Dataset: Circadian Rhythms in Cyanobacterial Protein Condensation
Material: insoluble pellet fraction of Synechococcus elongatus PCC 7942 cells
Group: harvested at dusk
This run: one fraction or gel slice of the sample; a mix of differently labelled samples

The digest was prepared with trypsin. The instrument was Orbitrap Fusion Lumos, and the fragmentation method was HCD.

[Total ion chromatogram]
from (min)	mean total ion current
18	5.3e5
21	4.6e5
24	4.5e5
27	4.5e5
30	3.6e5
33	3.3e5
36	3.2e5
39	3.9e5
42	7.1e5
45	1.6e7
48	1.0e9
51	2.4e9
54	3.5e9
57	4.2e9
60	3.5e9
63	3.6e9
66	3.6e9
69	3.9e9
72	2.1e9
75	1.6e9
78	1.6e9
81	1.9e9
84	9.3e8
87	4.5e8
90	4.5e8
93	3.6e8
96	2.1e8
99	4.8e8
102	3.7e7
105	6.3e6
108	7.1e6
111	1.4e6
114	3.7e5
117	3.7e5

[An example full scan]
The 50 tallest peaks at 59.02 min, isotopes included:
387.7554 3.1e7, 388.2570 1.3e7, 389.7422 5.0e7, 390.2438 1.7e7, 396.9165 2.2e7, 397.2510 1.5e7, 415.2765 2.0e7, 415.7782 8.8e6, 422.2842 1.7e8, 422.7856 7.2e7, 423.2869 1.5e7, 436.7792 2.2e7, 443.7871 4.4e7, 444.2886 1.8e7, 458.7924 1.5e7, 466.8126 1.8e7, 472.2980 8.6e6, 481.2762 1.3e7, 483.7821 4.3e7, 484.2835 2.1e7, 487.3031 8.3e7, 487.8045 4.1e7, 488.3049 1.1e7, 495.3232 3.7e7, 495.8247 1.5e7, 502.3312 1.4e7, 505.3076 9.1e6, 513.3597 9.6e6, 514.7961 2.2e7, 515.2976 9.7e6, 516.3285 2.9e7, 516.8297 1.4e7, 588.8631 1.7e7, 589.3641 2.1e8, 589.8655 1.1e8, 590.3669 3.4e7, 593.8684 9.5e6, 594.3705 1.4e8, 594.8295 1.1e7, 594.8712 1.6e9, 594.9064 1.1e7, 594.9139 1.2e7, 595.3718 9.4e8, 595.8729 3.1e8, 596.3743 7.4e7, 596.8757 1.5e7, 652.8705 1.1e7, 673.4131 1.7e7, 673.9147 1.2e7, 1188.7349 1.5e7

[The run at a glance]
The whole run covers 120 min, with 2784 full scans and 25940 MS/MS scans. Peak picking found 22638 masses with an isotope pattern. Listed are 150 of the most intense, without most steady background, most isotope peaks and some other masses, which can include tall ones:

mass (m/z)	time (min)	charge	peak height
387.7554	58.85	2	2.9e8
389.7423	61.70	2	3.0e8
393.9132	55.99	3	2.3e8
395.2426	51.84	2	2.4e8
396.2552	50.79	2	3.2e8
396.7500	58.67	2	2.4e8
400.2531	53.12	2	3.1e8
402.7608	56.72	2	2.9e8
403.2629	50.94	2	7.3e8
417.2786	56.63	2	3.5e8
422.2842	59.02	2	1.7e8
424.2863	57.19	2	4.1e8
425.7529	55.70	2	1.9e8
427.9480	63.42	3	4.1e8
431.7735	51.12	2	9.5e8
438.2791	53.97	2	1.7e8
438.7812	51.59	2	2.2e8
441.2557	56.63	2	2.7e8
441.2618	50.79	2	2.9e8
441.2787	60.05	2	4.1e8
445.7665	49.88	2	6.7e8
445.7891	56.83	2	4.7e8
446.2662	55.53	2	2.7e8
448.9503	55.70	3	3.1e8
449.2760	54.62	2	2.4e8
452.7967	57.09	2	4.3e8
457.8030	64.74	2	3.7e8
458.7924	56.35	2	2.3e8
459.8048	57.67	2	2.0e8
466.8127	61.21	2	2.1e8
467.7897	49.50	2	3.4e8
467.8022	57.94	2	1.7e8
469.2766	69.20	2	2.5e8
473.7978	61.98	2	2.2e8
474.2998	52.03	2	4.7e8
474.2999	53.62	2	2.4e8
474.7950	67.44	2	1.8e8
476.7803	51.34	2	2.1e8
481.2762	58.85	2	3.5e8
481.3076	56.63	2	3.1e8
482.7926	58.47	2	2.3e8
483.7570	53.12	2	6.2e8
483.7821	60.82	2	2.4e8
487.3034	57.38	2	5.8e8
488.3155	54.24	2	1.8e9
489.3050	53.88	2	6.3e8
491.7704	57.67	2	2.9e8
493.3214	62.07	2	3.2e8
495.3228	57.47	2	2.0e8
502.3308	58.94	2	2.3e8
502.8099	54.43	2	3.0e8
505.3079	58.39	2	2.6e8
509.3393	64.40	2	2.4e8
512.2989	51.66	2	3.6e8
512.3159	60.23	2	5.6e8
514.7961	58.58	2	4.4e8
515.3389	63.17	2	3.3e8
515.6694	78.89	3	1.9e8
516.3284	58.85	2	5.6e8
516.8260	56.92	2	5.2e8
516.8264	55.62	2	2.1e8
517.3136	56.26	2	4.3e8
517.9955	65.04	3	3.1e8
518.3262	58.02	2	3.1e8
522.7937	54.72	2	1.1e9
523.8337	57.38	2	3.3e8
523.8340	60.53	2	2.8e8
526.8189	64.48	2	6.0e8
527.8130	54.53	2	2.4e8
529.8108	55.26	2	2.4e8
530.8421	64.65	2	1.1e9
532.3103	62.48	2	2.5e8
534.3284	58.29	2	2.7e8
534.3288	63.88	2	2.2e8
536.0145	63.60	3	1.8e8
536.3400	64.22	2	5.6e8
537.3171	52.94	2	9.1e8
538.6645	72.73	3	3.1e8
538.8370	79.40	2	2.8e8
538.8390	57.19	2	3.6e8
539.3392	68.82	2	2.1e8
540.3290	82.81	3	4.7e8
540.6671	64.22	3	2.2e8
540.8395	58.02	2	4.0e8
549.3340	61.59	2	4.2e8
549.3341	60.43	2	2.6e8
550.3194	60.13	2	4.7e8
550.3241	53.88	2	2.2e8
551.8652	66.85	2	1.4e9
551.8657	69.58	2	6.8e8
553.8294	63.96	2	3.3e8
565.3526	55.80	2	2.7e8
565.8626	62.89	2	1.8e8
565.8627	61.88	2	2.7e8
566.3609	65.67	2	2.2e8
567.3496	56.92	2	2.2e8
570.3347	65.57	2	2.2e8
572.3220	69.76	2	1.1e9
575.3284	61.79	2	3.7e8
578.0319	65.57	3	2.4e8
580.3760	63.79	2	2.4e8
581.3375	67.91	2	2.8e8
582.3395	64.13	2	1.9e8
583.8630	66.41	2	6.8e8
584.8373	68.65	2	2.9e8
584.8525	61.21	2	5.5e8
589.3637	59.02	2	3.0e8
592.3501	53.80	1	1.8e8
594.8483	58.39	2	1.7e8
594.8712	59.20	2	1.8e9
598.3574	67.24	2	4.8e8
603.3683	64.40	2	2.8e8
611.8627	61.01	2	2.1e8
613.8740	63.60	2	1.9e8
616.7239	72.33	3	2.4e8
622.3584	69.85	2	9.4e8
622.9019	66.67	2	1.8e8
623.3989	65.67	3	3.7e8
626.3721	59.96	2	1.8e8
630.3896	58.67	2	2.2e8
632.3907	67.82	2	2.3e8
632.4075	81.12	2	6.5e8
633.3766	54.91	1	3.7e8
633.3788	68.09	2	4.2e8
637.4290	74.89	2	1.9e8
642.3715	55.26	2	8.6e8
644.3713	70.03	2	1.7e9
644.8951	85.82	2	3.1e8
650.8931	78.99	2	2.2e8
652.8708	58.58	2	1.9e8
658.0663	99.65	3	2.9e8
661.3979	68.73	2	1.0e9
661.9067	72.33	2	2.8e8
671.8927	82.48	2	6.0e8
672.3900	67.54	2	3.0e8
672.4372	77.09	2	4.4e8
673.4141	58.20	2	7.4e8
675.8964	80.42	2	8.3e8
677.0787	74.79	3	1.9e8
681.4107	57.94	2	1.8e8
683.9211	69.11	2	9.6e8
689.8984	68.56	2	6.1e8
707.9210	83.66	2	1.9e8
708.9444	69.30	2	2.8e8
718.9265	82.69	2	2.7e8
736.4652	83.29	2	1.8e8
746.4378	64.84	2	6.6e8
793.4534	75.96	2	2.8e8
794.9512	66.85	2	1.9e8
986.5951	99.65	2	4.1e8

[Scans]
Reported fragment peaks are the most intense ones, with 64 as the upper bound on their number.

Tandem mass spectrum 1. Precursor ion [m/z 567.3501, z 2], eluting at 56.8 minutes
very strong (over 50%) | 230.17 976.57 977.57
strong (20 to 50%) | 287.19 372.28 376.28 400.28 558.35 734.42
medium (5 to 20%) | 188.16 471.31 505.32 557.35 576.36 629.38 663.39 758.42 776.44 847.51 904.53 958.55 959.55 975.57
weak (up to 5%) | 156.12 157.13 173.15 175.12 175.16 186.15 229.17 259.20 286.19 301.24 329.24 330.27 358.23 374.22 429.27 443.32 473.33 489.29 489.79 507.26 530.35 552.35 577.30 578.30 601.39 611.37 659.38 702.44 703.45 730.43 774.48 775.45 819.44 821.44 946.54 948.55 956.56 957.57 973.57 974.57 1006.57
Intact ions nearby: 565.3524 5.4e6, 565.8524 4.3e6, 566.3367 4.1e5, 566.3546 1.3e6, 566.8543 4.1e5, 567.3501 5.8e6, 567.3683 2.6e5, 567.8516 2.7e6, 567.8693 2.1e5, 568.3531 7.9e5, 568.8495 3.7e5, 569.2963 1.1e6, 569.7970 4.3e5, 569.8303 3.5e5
Peak labels: [(376.28, "y1 +K(+229.16)"), (505.32, "y2 +E"), (576.36, "y3 +A"), (663.39, "y4 +S"), (734.42, "y5 +A"), (847.51, "y6 +I"), (287.19, "b1 +(+229.16)-G"), (400.28, "b2 +I"), (471.31, "b3 +A"), (558.35, "b4 +S"), (629.38, "b5 +A"), (758.42, "b6 +E"), (611.37, "b5-H2O"), (259.20, "a1"), (372.28, "a2"), (443.32, "a3"), (530.35, "a4"), (601.39, "a5"), (730.43, "a6"), (230.17, "intact tag")]
Peptide: (+229.16)-GIASAEK(+229.16) (0.99)

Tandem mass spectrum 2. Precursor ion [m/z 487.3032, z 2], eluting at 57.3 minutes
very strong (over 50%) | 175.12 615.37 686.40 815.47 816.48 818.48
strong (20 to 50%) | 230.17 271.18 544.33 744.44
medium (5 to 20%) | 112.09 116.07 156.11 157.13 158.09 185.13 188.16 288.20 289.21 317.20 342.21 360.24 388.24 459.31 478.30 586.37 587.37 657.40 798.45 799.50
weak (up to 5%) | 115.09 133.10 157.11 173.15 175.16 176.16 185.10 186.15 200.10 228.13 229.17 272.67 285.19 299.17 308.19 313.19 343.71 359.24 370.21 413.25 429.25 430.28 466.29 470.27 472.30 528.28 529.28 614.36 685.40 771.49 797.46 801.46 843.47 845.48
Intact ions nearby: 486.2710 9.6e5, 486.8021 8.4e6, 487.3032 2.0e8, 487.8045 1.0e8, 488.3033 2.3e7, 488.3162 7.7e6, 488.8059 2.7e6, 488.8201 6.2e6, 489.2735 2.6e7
Peak labels: [(175.12, "y1 +R"), (288.20, "y2 +L"), (359.24, "y3 +A"), (430.28, "y4 +A"), (586.37, "y6 +VG"), (657.40, "y7 +A"), (317.20, "b1 +(+229.16)-S"), (388.24, "b2 +A"), (544.33, "b4 +VG"), (615.37, "b5 +A"), (686.40, "b6 +A"), (157.11, "y1-H2O"), (158.09, "y1-NH3"), (271.18, "y2-NH3"), (342.21, "y3-NH3"), (413.25, "y4-NH3"), (470.27, "y5-NH3"), (289.21, "a1"), (360.24, "a2"), (459.31, "a3"), (587.37, "a5"), (478.30, "prec-H2O++"), (157.13, "int. AL-CO"), (185.13, "int. AL"), (200.10, "int. GAA"), (228.13, "int. AVG"), (299.17, "int. AVGA"), (313.19, "int. GAAL"), (112.09, "immonium R-NH3"), (230.17, "intact tag")]
Peptide: (+229.16)-SAVGAALR (0.99)

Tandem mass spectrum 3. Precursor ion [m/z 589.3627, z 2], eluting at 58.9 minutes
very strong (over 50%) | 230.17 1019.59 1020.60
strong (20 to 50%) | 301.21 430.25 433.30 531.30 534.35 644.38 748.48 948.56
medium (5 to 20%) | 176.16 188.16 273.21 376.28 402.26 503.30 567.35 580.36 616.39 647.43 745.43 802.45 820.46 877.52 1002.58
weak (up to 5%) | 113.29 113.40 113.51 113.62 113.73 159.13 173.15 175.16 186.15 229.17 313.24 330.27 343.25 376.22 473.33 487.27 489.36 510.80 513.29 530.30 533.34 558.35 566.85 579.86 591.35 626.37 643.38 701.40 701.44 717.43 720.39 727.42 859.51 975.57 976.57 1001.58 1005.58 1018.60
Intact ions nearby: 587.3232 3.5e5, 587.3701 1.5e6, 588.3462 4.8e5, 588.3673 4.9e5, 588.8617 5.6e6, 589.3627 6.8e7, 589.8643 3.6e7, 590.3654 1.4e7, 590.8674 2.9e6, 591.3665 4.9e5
Peak labels: [(376.28, "y1 +K(+229.16)"), (433.30, "y2 +G"), (534.35, "y3 +T"), (647.43, "y4 +L"), (748.48, "y5 +T"), (877.52, "y6 +E"), (301.21, "b1 +(+229.16)-A"), (430.25, "b2 +E"), (531.30, "b3 +T"), (644.38, "b4 +L"), (745.43, "b5 +T"), (802.45, "b6 +G"), (859.51, "y6-H2O"), (513.29, "b3-H2O"), (626.37, "b4-H2O"), (727.42, "b5-H2O"), (273.21, "a1"), (402.26, "a2"), (503.30, "a3"), (616.39, "a4"), (717.43, "a5"), (580.36, "prec-H2O++"), (230.17, "intact tag")]
Peptide: (+229.16)-AETLTGK(+229.16) (0.99)

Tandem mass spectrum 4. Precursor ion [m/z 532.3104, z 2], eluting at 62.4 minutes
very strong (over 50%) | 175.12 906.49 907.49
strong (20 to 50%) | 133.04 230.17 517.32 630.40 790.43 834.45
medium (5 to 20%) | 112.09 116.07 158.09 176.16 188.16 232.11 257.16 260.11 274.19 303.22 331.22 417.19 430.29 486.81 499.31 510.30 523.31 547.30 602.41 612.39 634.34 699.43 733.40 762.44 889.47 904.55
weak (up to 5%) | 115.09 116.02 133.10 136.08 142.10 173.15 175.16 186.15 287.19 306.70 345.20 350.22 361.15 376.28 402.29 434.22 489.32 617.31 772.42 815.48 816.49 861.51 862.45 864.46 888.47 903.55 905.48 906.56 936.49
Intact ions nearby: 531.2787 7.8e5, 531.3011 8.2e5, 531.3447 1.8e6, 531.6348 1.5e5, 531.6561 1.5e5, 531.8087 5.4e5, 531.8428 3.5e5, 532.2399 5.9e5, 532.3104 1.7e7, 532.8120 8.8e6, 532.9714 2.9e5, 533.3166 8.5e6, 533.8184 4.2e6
Peak labels: [(175.12, "y1 +R"), (274.19, "y2 +V"), (434.22, "y3 +C(+57.02)"), (547.30, "y4 +L"), (634.34, "y5 +S"), (733.40, "y6 +V"), (331.22, "b1 +(+229.16)-T"), (430.29, "b2 +V"), (517.32, "b3 +S"), (630.40, "b4 +L"), (790.43, "b5 +C(+57.02)"), (158.09, "y1-NH3"), (257.16, "y2-NH3"), (417.19, "y3-NH3"), (617.31, "y5-NH3"), (499.31, "b3-H2O"), (612.39, "b4-H2O"), (772.42, "b5-H2O"), (303.22, "a1"), (402.29, "a2"), (489.32, "a3"), (602.41, "a4"), (762.44, "a5"), (523.31, "prec-H2O++"), (232.11, "int. C(+57.02)V-CO"), (260.11, "int. C(+57.02)V"), (361.15, "int. SLC(+57.02)"), (112.09, "immonium R-NH3"), (133.04, "immonium C(cam)"), (230.17, "intact tag")]
Peptide: (+229.16)-TVSLC(+57.02)VR (0.99)

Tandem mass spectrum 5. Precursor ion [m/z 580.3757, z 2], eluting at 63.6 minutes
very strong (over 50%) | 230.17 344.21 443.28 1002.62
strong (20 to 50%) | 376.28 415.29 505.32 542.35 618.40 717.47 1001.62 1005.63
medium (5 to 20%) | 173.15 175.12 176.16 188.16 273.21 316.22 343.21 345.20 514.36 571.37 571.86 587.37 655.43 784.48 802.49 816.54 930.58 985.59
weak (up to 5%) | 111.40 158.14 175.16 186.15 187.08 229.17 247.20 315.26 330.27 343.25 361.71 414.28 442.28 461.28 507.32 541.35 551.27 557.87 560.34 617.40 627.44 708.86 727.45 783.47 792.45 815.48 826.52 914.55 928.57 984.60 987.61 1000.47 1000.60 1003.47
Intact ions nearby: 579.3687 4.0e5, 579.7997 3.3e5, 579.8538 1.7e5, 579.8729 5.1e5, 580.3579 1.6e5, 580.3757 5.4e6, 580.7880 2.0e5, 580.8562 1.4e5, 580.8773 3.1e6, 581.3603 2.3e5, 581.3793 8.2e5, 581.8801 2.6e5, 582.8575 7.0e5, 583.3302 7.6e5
Peak labels: [(376.28, "y1 +K(+229.16)"), (343.25, "b1 +(+229.16)-L"), (727.45, "b5"), (784.48, "b6 +G"), (415.29, "y2-H2O"), (315.26, "a1"), (571.37, "prec-H2O++"), (571.86, "prec-NH3++"), (230.17, "intact tag")]
Peptide: (+229.16)-LAEALGK(+229.16) (0.70); (+229.16)-LAEAIGK(+229.16) (0.15)

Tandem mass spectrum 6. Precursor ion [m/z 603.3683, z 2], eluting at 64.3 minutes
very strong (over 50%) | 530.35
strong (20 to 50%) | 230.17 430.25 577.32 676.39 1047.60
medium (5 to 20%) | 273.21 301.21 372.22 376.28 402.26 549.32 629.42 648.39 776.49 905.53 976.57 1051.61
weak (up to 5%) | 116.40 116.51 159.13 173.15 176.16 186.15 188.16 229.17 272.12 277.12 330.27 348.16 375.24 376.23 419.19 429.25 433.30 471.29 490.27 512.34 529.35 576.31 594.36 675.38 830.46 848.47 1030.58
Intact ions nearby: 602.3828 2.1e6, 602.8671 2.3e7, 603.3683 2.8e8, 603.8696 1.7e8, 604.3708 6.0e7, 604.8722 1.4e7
Peak labels: [(376.28, "y1 +K(+229.16)"), (433.30, "y2 +G"), (530.35, "y3 +P"), (629.42, "y4 +V"), (776.49, "y5 +F"), (905.53, "y6 +E"), (301.21, "b1 +(+229.16)-A"), (430.25, "b2 +E"), (577.32, "b3 +F"), (676.39, "b4 +V"), (830.46, "b6 +PG"), (512.34, "y3-H2O"), (273.21, "a1"), (402.26, "a2"), (549.32, "a3"), (648.39, "a4"), (594.36, "prec-H2O++"), (277.12, "int. EF"), (230.17, "intact tag")]
Peptide: (+229.16)-AEFVPGK(+229.16) (0.99)

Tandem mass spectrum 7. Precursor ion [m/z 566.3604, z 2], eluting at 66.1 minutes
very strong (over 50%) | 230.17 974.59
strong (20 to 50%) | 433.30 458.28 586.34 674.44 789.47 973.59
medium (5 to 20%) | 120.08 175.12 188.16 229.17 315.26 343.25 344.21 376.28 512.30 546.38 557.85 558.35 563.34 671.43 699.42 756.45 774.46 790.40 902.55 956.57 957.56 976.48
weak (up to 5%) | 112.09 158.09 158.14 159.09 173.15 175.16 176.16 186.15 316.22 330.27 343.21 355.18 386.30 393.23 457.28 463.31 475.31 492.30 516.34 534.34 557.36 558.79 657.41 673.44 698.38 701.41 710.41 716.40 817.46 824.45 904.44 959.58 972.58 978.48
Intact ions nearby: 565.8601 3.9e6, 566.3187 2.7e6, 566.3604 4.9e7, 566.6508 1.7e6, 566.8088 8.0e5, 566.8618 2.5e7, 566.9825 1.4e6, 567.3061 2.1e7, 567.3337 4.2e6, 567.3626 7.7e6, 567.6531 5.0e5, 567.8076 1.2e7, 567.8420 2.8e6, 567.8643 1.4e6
Peak labels: [(376.28, "y1 +K(+229.16)"), (433.30, "y2 +G"), (546.38, "y3 +I"), (789.47, "y6 +GGE"), (343.25, "b1 +(+229.16)-L"), (586.34, "b4 +GGE"), (699.42, "b5 +I"), (756.45, "b6 +G"), (657.41, "y4-H2O"), (315.26, "a1"), (558.35, "a4"), (671.43, "a5"), (557.36, "prec-H2O++"), (557.85, "prec-NH3++"), (230.17, "intact tag")]
Peptide: (+229.16)-LGGEIGK(+229.16) (0.98)

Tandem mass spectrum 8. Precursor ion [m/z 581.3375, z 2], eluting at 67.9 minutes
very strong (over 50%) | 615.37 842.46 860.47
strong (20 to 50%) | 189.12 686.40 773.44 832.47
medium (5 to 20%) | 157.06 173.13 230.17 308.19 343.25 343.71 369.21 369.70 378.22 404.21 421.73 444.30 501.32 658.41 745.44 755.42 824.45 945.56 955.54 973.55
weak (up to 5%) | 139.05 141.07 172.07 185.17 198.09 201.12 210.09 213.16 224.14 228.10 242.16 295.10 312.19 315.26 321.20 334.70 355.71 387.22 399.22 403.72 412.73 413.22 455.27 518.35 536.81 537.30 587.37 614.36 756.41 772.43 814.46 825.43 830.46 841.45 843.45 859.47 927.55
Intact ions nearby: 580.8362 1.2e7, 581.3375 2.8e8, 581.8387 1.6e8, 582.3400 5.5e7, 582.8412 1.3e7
Peak labels: [(189.12, "y2 +VA"), (343.25, "b1 +(+229.16)-I"), (444.30, "b2 +T"), (501.32, "b3 +G"), (615.37, "b4 +N"), (686.40, "b5 +A"), (773.44, "b6 +S"), (860.47, "b7 +S"), (973.55, "b8 +I"), (755.42, "b6-H2O"), (756.41, "b6-NH3"), (842.46, "b7-H2O"), (843.45, "b7-NH3"), (955.54, "b8-H2O"), (315.26, "a1"), (587.37, "a4"), (658.41, "a5"), (745.44, "a6"), (832.47, "a7"), (945.56, "a8"), (172.07, "int. GN"), (173.13, "int. SI-CO"), (185.17, "int. IV-CO"), (201.12, "int. SI"), (213.16, "int. IV"), (387.22, "int. SSIV"), (230.17, "intact tag")]
Peptide: (+229.16)-ITGNASSIVA (0.99)

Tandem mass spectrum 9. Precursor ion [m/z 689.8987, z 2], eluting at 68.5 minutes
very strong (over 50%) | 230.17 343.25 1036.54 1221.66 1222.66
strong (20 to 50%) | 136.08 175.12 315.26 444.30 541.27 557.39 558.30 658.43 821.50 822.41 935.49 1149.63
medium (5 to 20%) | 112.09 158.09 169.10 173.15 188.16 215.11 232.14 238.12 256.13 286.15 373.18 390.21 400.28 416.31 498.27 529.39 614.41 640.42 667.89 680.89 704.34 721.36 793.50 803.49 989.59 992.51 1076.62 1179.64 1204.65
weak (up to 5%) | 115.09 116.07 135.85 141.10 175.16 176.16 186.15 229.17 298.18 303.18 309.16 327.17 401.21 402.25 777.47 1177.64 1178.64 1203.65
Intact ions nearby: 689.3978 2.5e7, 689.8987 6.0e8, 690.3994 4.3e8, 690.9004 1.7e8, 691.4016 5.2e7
Peak labels: [(175.12, "y1 +R"), (232.14, "y2 +G"), (303.18, "y3 +A"), (390.21, "y4 +S"), (558.30, "y6 +PA"), (721.36, "y7 +Y"), (822.41, "y8 +T"), (935.49, "y9 +L"), (1036.54, "y10 +T"), (343.25, "b1 +(+229.16)-L"), (444.30, "b2 +T"), (557.39, "b3 +L"), (658.43, "b4 +T"), (821.50, "b5 +Y"), (989.59, "b7 +PA"), (1076.62, "b8 +S"), (158.09, "y1-NH3"), (215.11, "y2-NH3"), (286.15, "y3-NH3"), (373.18, "y4-NH3"), (541.27, "y6-NH3"), (704.34, "y7-NH3"), (640.42, "b4-H2O"), (803.49, "b5-H2O"), (315.26, "a1"), (416.31, "a2"), (529.39, "a3"), (793.50, "a5"), (680.89, "prec-H2O++"), (141.10, "int. PA-CO"), (169.10, "int. PA"), (238.12, "int. PAS-H2O"), (256.13, "int. PAS"), (327.17, "int. PASA"), (112.09, "immonium R-NH3"), (136.08, "immonium Y"), (230.17, "intact tag")]
Peptide: (+229.16)-LTLTYPASAGR (0.99)

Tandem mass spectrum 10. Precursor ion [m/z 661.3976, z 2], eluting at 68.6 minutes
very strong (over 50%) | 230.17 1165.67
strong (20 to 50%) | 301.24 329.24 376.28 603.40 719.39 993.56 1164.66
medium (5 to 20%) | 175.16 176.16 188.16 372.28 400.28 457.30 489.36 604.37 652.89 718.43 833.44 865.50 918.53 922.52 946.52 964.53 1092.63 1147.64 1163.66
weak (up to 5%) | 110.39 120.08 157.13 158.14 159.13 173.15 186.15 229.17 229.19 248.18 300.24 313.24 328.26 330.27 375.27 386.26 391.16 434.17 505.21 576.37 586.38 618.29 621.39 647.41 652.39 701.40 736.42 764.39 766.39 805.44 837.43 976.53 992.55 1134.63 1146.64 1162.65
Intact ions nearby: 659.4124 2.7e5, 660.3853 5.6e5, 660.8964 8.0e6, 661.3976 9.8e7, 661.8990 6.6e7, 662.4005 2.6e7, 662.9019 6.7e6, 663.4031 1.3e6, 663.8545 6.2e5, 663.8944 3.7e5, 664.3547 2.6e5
Peak labels: [(376.28, "y1 +K(+229.16)"), (489.36, "y2 +I"), (603.40, "y3 +N"), (718.43, "y4 +D"), (865.50, "y5 +F"), (922.52, "y6 +G"), (993.56, "y7 +A"), (329.24, "b1 +(+229.16)-V"), (400.28, "b2 +A"), (457.30, "b3 +G"), (604.37, "b4 +F"), (719.39, "b5 +D"), (833.44, "b6 +N"), (946.52, "b7 +I"), (976.53, "y7-NH3"), (301.24, "a1"), (372.28, "a2"), (576.37, "a4"), (805.44, "a6"), (918.53, "a7"), (652.39, "prec-H2O++"), (652.89, "prec-NH3++"), (391.16, "int. AGFD"), (434.17, "int. GFDN"), (120.08, "immonium F"), (230.17, "intact tag")]
Peptide: (+229.16)-VAGFDNIK(+229.16) (0.99)

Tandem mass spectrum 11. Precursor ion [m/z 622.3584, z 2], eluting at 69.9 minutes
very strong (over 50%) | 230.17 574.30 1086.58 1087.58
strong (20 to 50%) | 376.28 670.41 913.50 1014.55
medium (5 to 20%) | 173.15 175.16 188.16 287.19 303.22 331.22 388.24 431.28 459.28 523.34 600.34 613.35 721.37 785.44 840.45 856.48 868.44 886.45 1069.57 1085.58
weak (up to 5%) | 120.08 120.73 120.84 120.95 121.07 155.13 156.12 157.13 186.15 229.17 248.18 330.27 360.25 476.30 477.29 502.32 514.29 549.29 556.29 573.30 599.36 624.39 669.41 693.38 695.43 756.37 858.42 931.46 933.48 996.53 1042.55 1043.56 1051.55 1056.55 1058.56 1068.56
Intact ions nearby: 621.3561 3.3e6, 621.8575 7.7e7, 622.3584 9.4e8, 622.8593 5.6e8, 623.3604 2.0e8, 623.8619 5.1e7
Peak labels: [(376.28, "y1 +K(+229.16)"), (523.34, "y2 +F"), (670.41, "y3 +F"), (785.44, "y4 +D"), (856.48, "y5 +A"), (913.50, "y6 +G"), (331.22, "b1 +(+229.16)-T"), (388.24, "b2 +G"), (459.28, "b3 +A"), (574.30, "b4 +D"), (721.37, "b5 +F"), (868.44, "b6 +F"), (556.29, "b4-H2O"), (303.22, "a1"), (360.25, "a2"), (431.28, "a3"), (693.38, "a5"), (840.45, "a6"), (613.35, "prec-H2O++"), (120.08, "immonium F"), (230.17, "intact tag")]
Peptide: (+229.16)-TGADFFK(+229.16) (0.99)

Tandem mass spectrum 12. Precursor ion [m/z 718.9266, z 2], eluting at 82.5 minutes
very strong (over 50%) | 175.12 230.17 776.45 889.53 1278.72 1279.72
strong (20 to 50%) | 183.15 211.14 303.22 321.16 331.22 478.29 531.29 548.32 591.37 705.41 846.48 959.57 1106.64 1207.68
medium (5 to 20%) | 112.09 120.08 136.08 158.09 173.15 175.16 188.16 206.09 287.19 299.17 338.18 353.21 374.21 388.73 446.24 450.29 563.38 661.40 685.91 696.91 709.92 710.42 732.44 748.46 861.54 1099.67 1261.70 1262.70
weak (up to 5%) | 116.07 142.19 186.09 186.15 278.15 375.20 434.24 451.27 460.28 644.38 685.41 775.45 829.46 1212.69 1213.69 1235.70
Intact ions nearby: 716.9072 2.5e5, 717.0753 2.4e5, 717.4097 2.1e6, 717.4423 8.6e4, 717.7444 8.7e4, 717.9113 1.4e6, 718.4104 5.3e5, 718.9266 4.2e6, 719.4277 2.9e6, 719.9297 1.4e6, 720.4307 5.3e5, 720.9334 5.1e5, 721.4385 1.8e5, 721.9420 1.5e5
Peak labels: [(175.12, "y1 +R"), (338.18, "y2 +Y"), (451.27, "y3 +I"), (548.32, "y4 +P"), (661.40, "y5 +L"), (732.44, "y6 +A"), (846.48, "y7 +N"), (959.57, "y8 +I"), (1106.64, "y9 +F"), (331.22, "b1 +(+229.16)-T"), (478.29, "b2 +F"), (591.37, "b3 +I"), (705.41, "b4 +N"), (776.45, "b5 +A"), (889.53, "b6 +L"), (1099.67, "b8 +PI"), (158.09, "y1-NH3"), (321.16, "y2-NH3"), (434.24, "y3-NH3"), (531.29, "y4-NH3"), (644.38, "y5-NH3"), (829.46, "y7-NH3"), (460.28, "b2-H2O"), (303.22, "a1"), (450.29, "a2"), (563.38, "a3"), (748.46, "a5"), (861.54, "a6"), (709.92, "prec-H2O++"), (710.42, "prec-NH3++"), (183.15, "int. LP-CO"), (186.09, "int. NA"), (211.14, "int. LP"), (299.17, "int. INA"), (374.21, "int. PIY"), (375.20, "int. FIN"), (446.24, "int. FINA"), (112.09, "immonium R-NH3"), (120.08, "immonium F"), (136.08, "immonium Y"), (230.17, "intact tag")]
Peptide: (+229.16)-TFINALPIYR (0.99)

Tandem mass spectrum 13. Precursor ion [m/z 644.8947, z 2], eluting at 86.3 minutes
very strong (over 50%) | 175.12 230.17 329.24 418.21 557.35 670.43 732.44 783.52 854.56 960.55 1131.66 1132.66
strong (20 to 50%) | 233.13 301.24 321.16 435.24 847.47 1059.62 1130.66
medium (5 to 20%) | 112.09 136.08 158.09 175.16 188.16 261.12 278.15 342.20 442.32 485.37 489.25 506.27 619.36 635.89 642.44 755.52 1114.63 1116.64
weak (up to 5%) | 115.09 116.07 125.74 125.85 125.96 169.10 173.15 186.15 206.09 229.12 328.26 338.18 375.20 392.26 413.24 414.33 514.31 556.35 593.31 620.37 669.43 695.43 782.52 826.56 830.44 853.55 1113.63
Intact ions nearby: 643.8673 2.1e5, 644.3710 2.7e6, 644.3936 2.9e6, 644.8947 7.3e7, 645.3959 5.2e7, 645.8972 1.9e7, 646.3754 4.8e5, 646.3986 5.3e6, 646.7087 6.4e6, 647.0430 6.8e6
Peak labels: [(175.12, "y1 +R"), (338.18, "y2 +Y"), (435.24, "y3 +P"), (506.27, "y4 +A"), (619.36, "y5 +L"), (732.44, "y6 +L"), (847.47, "y7 +D"), (960.55, "y8 +I"), (329.24, "b1 +(+229.16)-V"), (442.32, "b2 +I"), (557.35, "b3 +D"), (670.43, "b4 +L"), (783.52, "b5 +L"), (854.56, "b6 +A"), (158.09, "y1-NH3"), (321.16, "y2-NH3"), (418.21, "y3-NH3"), (489.25, "y4-NH3"), (830.44, "y7-NH3"), (301.24, "a1"), (414.33, "a2"), (642.44, "a4"), (755.52, "a5"), (826.56, "a6"), (635.89, "prec-H2O++"), (169.10, "int. AP"), (229.12, "int. ID"), (233.13, "int. PY-CO"), (261.12, "int. PY"), (342.20, "int. IDL"), (413.24, "int. DLLA"), (112.09, "immonium R-NH3"), (136.08, "immonium Y"), (230.17, "intact tag")]
Peptide: (+229.16)-VIDLLAPYR (0.99)

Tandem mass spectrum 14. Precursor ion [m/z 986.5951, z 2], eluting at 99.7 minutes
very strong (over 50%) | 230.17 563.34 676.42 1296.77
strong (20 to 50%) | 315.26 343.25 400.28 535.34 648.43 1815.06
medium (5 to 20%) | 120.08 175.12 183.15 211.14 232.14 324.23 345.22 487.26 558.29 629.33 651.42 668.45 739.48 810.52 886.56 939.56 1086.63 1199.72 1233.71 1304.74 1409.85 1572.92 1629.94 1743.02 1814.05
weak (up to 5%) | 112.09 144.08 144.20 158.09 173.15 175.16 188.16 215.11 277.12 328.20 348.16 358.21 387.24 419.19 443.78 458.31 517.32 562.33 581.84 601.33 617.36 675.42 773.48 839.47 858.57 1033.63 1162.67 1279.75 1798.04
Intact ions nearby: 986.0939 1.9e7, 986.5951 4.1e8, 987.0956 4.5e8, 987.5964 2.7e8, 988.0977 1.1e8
Peak labels: [(175.12, "y1 +R"), (232.14, "y2 +G"), (345.22, "y3 +I"), (458.31, "y4 +I"), (668.45, "y6 +PL"), (739.48, "y7 +A"), (810.52, "y8 +A"), (939.56, "y9 +E"), (1086.63, "y10 +F"), (1199.72, "y11 +I"), (1296.77, "y12 +P"), (1409.85, "y13 +I"), (1572.92, "y14 +Y"), (1629.94, "y15 +G"), (343.25, "b1 +(+229.16)-L"), (400.28, "b2 +G"), (563.34, "b3 +Y"), (676.42, "b4 +I"), (773.48, "b5 +P"), (886.56, "b6 +I"), (1033.63, "b7 +F"), (1162.67, "b8 +E"), (1233.71, "b9 +A"), (1304.74, "b10 +A"), (158.09, "y1-NH3"), (215.11, "y2-NH3"), (328.20, "y3-NH3"), (651.42, "y6-NH3"), (1279.75, "y12-NH3"), (315.26, "a1"), (535.34, "a3"), (648.43, "a4"), (858.57, "a6"), (183.15, "int. IP-CO"), (211.14, "int. IP"), (277.12, "int. FE"), (324.23, "int. IPI"), (348.16, "int. FEA"), (358.21, "int. PIF"), (419.19, "int. FEAA"), (487.26, "int. PIFE"), (558.29, "int. PIFEA"), (629.33, "int. PIFEAA"), (112.09, "immonium R-NH3"), (120.08, "immonium F"), (230.17, "intact tag")]
Peptide: (+229.16)-LGYIPIFEAAPLIIGR (0.99)

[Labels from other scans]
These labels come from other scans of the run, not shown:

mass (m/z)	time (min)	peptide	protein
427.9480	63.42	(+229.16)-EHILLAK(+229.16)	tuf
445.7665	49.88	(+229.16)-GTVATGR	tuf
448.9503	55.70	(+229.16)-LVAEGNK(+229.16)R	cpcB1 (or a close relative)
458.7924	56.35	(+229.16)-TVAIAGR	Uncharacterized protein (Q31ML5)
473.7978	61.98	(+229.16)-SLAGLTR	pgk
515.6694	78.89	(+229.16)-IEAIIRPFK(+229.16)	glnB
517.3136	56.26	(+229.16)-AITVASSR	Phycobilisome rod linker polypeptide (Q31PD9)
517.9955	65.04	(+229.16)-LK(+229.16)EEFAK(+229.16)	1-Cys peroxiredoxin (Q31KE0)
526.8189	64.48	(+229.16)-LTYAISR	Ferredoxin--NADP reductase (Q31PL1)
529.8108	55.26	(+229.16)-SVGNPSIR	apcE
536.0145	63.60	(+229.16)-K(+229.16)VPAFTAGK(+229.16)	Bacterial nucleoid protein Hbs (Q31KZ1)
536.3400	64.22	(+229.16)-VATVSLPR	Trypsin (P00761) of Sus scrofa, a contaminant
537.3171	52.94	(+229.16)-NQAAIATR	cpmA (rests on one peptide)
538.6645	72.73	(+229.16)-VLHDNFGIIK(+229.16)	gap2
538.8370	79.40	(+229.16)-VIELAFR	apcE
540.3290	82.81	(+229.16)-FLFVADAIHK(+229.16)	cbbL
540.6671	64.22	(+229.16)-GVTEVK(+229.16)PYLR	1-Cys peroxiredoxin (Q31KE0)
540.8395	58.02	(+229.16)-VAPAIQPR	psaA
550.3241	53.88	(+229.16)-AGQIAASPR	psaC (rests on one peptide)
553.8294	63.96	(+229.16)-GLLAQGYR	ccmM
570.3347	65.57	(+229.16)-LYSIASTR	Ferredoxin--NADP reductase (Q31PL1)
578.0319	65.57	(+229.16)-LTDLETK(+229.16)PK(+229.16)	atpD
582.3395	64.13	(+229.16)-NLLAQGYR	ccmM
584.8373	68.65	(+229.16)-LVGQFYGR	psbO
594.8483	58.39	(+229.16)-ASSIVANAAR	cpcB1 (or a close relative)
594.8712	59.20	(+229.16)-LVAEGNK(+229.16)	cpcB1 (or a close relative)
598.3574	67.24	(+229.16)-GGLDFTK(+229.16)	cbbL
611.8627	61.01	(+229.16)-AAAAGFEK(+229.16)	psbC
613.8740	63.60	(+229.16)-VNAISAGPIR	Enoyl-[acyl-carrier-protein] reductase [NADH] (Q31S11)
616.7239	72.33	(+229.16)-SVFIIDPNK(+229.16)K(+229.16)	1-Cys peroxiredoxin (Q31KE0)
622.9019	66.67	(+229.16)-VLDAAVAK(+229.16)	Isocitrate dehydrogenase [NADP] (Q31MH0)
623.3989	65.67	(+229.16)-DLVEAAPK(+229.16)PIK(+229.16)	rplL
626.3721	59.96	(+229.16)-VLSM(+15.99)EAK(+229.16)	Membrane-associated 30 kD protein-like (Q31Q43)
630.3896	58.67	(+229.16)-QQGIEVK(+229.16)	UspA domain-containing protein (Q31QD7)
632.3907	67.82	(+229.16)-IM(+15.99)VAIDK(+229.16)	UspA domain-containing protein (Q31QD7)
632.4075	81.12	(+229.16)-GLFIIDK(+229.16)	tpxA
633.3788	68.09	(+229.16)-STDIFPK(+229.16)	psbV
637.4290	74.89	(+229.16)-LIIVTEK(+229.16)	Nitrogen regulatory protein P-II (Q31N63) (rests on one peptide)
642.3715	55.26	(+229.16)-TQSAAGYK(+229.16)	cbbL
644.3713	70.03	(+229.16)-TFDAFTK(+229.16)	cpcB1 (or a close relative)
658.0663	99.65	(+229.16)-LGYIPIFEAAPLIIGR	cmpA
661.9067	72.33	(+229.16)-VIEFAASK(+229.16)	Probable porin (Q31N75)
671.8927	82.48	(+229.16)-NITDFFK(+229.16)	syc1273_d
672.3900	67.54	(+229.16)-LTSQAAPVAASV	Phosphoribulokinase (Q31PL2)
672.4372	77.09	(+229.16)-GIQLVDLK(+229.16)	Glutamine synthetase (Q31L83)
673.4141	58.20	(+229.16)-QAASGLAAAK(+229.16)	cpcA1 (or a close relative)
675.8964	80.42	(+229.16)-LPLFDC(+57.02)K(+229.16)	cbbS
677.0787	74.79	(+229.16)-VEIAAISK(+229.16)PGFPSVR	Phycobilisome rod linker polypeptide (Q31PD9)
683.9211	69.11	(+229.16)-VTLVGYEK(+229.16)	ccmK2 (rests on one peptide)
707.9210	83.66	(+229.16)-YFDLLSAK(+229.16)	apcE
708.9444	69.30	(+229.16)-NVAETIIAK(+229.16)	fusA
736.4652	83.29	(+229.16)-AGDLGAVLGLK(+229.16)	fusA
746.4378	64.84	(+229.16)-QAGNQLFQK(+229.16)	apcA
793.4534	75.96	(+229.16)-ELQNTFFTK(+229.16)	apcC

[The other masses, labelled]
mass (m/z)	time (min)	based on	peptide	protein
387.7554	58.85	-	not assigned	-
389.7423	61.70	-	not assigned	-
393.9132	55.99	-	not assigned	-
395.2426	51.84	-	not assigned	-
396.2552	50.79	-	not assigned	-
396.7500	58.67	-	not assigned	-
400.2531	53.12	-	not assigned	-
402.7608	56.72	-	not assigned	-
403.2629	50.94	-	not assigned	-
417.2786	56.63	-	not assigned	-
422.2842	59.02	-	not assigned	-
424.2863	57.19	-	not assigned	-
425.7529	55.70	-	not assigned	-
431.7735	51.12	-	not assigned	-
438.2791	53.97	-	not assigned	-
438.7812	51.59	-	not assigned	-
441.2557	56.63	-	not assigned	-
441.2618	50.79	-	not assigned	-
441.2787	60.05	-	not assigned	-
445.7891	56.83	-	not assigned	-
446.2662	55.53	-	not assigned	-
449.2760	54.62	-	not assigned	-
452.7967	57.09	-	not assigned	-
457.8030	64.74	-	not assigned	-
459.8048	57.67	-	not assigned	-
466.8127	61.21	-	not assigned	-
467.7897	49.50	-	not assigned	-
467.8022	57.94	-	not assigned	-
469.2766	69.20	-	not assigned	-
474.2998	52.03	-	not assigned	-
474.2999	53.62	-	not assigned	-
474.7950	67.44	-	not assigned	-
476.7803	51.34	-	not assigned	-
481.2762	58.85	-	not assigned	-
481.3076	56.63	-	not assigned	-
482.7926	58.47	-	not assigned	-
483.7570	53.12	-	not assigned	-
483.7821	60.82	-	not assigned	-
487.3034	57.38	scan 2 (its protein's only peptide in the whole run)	(+229.16)-SAVGAALR	Pilin polypeptide PilA-like (Q31S88) (rests on one peptide)
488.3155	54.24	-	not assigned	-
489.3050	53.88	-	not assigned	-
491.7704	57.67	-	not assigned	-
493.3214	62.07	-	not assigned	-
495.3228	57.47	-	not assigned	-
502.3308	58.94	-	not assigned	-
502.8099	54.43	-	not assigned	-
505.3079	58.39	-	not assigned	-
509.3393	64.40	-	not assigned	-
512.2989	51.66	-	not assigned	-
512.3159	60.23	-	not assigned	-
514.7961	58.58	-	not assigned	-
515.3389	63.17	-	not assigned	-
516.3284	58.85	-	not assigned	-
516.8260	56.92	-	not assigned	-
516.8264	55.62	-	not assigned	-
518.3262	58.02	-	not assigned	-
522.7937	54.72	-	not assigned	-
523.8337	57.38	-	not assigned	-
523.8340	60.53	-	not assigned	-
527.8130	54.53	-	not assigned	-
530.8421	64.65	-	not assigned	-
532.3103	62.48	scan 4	(+229.16)-TVSLC(+57.02)VR	Ferredoxin--NADP reductase (Q31PL1)
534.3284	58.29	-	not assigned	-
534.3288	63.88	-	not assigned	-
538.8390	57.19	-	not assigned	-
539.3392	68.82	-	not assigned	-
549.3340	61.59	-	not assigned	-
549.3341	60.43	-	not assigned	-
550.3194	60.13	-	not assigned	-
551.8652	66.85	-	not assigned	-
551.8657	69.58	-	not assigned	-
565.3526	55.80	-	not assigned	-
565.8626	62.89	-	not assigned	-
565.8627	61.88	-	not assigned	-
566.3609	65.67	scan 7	(+229.16)-LGGEIGK(+229.16)	mnmG
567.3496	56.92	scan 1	(+229.16)-GIASAEK(+229.16)	tsf
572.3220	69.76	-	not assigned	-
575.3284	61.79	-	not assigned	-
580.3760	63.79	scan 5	(+229.16)-LAEALGK(+229.16) (I or L uncertain)	PBS lyase HEAT-like repeat (Q31MG8)
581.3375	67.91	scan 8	(+229.16)-ITGNASSIVA	cpcB1 (or a close relative)
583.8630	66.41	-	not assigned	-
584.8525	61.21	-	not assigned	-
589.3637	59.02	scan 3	(+229.16)-AETLTGK(+229.16)	psaD
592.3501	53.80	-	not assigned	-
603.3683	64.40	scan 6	(+229.16)-AEFVPGK(+229.16)	psbO
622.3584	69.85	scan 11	(+229.16)-TGADFFK(+229.16)	fusA
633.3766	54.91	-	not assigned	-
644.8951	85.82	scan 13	(+229.16)-VIDLLAPYR	atpD
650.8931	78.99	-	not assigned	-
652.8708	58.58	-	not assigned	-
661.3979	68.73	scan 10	(+229.16)-VAGFDNIK(+229.16)	cbbS
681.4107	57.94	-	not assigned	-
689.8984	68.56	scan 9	(+229.16)-LTLTYPASAGR	1-Cys peroxiredoxin (Q31KE0)
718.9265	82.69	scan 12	(+229.16)-TFINALPIYR	psaL
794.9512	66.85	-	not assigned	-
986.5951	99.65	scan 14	(+229.16)-LGYIPIFEAAPLIIGR	cmpA

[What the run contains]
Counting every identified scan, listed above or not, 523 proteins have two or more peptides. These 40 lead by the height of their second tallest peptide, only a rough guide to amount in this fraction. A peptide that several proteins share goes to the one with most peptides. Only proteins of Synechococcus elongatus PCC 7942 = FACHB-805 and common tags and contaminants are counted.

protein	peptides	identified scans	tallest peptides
C-phycocyanin beta subunit (cpcB1, P06539) (or a close relative)	9	172	1.8e9 1.7e9 3.1e8
Ribulose bisphosphate carboxylase small subunit (cbbS, Q31NB2)	3	86	1.0e9 8.3e8 8.8e5
Ribulose bisphosphate carboxylase large chain (cbbL, Q31NB3)	12	106	8.6e8 4.8e8 4.7e8
Elongation factor Tu (tuf, P33171)	8	42	6.7e8 4.1e8 9.0e7
Photosystem I P700 chlorophyll a apoprotein A1 (psaA, Q31LJ0)	6	19	4.0e8 3.7e8 2.7e7
1-Cys peroxiredoxin (Synpcc7942_2449, Q31KE0)	6	61	6.1e8 3.1e8 2.4e8
Elongation factor G (fusA, Q31PV4)	12	76	9.4e8 2.8e8 1.8e8
Photosystem II extrinsic protein O (psbO, P11472)	6	29	2.9e8 2.8e8 8.0e7
Ferredoxin--NADP reductase (Synpcc7942_0978, Q31PL1)	5	29	6.0e8 2.5e8 2.2e8
Phycobiliprotein ApcE (apcE, P28035)	18	103	2.8e8 2.4e8 1.9e8
ATP synthase subunit beta (atpD, Q31KS4)	10	42	3.1e8 2.4e8 1.2e8
UspA domain-containing protein (Synpcc7942_0700, Q31QD7)	6	30	2.3e8 2.2e8 7.2e7
Phycobilisome rod linker polypeptide (Synpcc7942_1050, Q31PD9)	10	73	4.3e8 1.9e8 1.3e8
Carboxysome assembly protein CcmM (ccmM, Q03513)	7	17	3.3e8 1.9e8 8.9e7
Allophycocyanin alpha-B chain (syc1273_d, P11390)	3	45	6.0e8 1.7e8 2.5e7
Phosphoglycerate kinase (pgk, Q31P73)	7	23	2.2e8 1.6e8 7.7e7
Phosphoribulokinase (Synpcc7942_0977, Q31PL2)	4	13	3.0e8 1.6e8 4.7e7
Isocitrate dehydrogenase [NADP] (Synpcc7942_1719, Q31MH0)	10	34	1.8e8 1.5e8 1.0e8
Enoyl-[acyl-carrier-protein] reductase [NADH] (Synpcc7942_0126, Q31S11)	9	29	1.9e8 1.4e8 5.4e7
Large ribosomal subunit protein uL11 (rplK, Q31QK3)	4	14	1.5e8 1.4e8 5.8e7
Large ribosomal subunit protein bL12 (rplL, Q31QK6)	2	58	3.7e8 1.2e8
Transketolase (Synpcc7942_0538, Q31QU9)	11	53	1.2e8 1.2e8 8.2e7
Phycobilisome rod-core linker polypeptide (Synpcc7942_2030, Q31LK9)	9	34	1.5e8 1.2e8 8.4e7
Chaperone protein dnaK2 (dnaK2, P50021)	5	15	1.3e8 1.2e8 2.7e7
Glyceraldehyde-3-phosphate dehydrogenase (gap2, Q9R6W2)	11	74	3.1e8 1.1e8 8.4e7
Bicarbonate transport ATP-binding protein CmpC (cmpC, Q55107)	10	49	1.1e8 1.1e8 7.5e7
Glucose-1-phosphate adenylyltransferase (glgC, Q31QN4)	7	33	1.4e8 1.1e8 4.9e7
Photosystem I reaction center subunit XI (psaL, P95822)	2	24	2.7e8 1.1e8
3-oxoacyl-[acyl-carrier-protein] reductase (Synpcc7942_0684, Q31QF3)	2	13	1.1e8 1.0e8
Fructose-1,6-bisphosphate aldolase (cbbA, Q8VW88)	8	40	1.3e8 9.6e7 5.5e7
Probable porin (Synpcc7942_1464, Q31N75)	5	24	2.8e8 9.2e7 9.0e7
Bicarbonate-binding protein CmpA (cmpA, P39660)	16	60	4.1e8 8.2e7 3.8e7
Large ribosomal subunit protein uL5 (rplE, Q31L19)	7	19	1.2e8 8.2e7 1.7e7
Membrane-associated 30 kD protein-like (Synpcc7942_0794, Q31Q43)	5	33	1.8e8 7.9e7 4.9e7
Serine--glyoxylate transaminase (Synpcc7942_0191, Q31RU6)	4	14	8.3e7 7.9e7 1.5e7
Elongation factor P (efp, Q54760)	4	24	1.2e8 7.6e7 3.8e7
ATP synthase subunit alpha (atpA, Q31RF1)	7	20	1.3e8 7.1e7 2.6e7
Circadian clock oscillator protein KaiC (kaiC, Q79PF4)	4	17	7.7e7 6.7e7 3.8e7
UPF0367 protein Synpcc7942_1638 (Synpcc7942_1638, Q31MQ1) (or a close relative)	2	6	7.2e7 6.7e7
Chaperonin GroEL (groEL, P22879)	8	56	8.5e7 6.6e7 5.0e7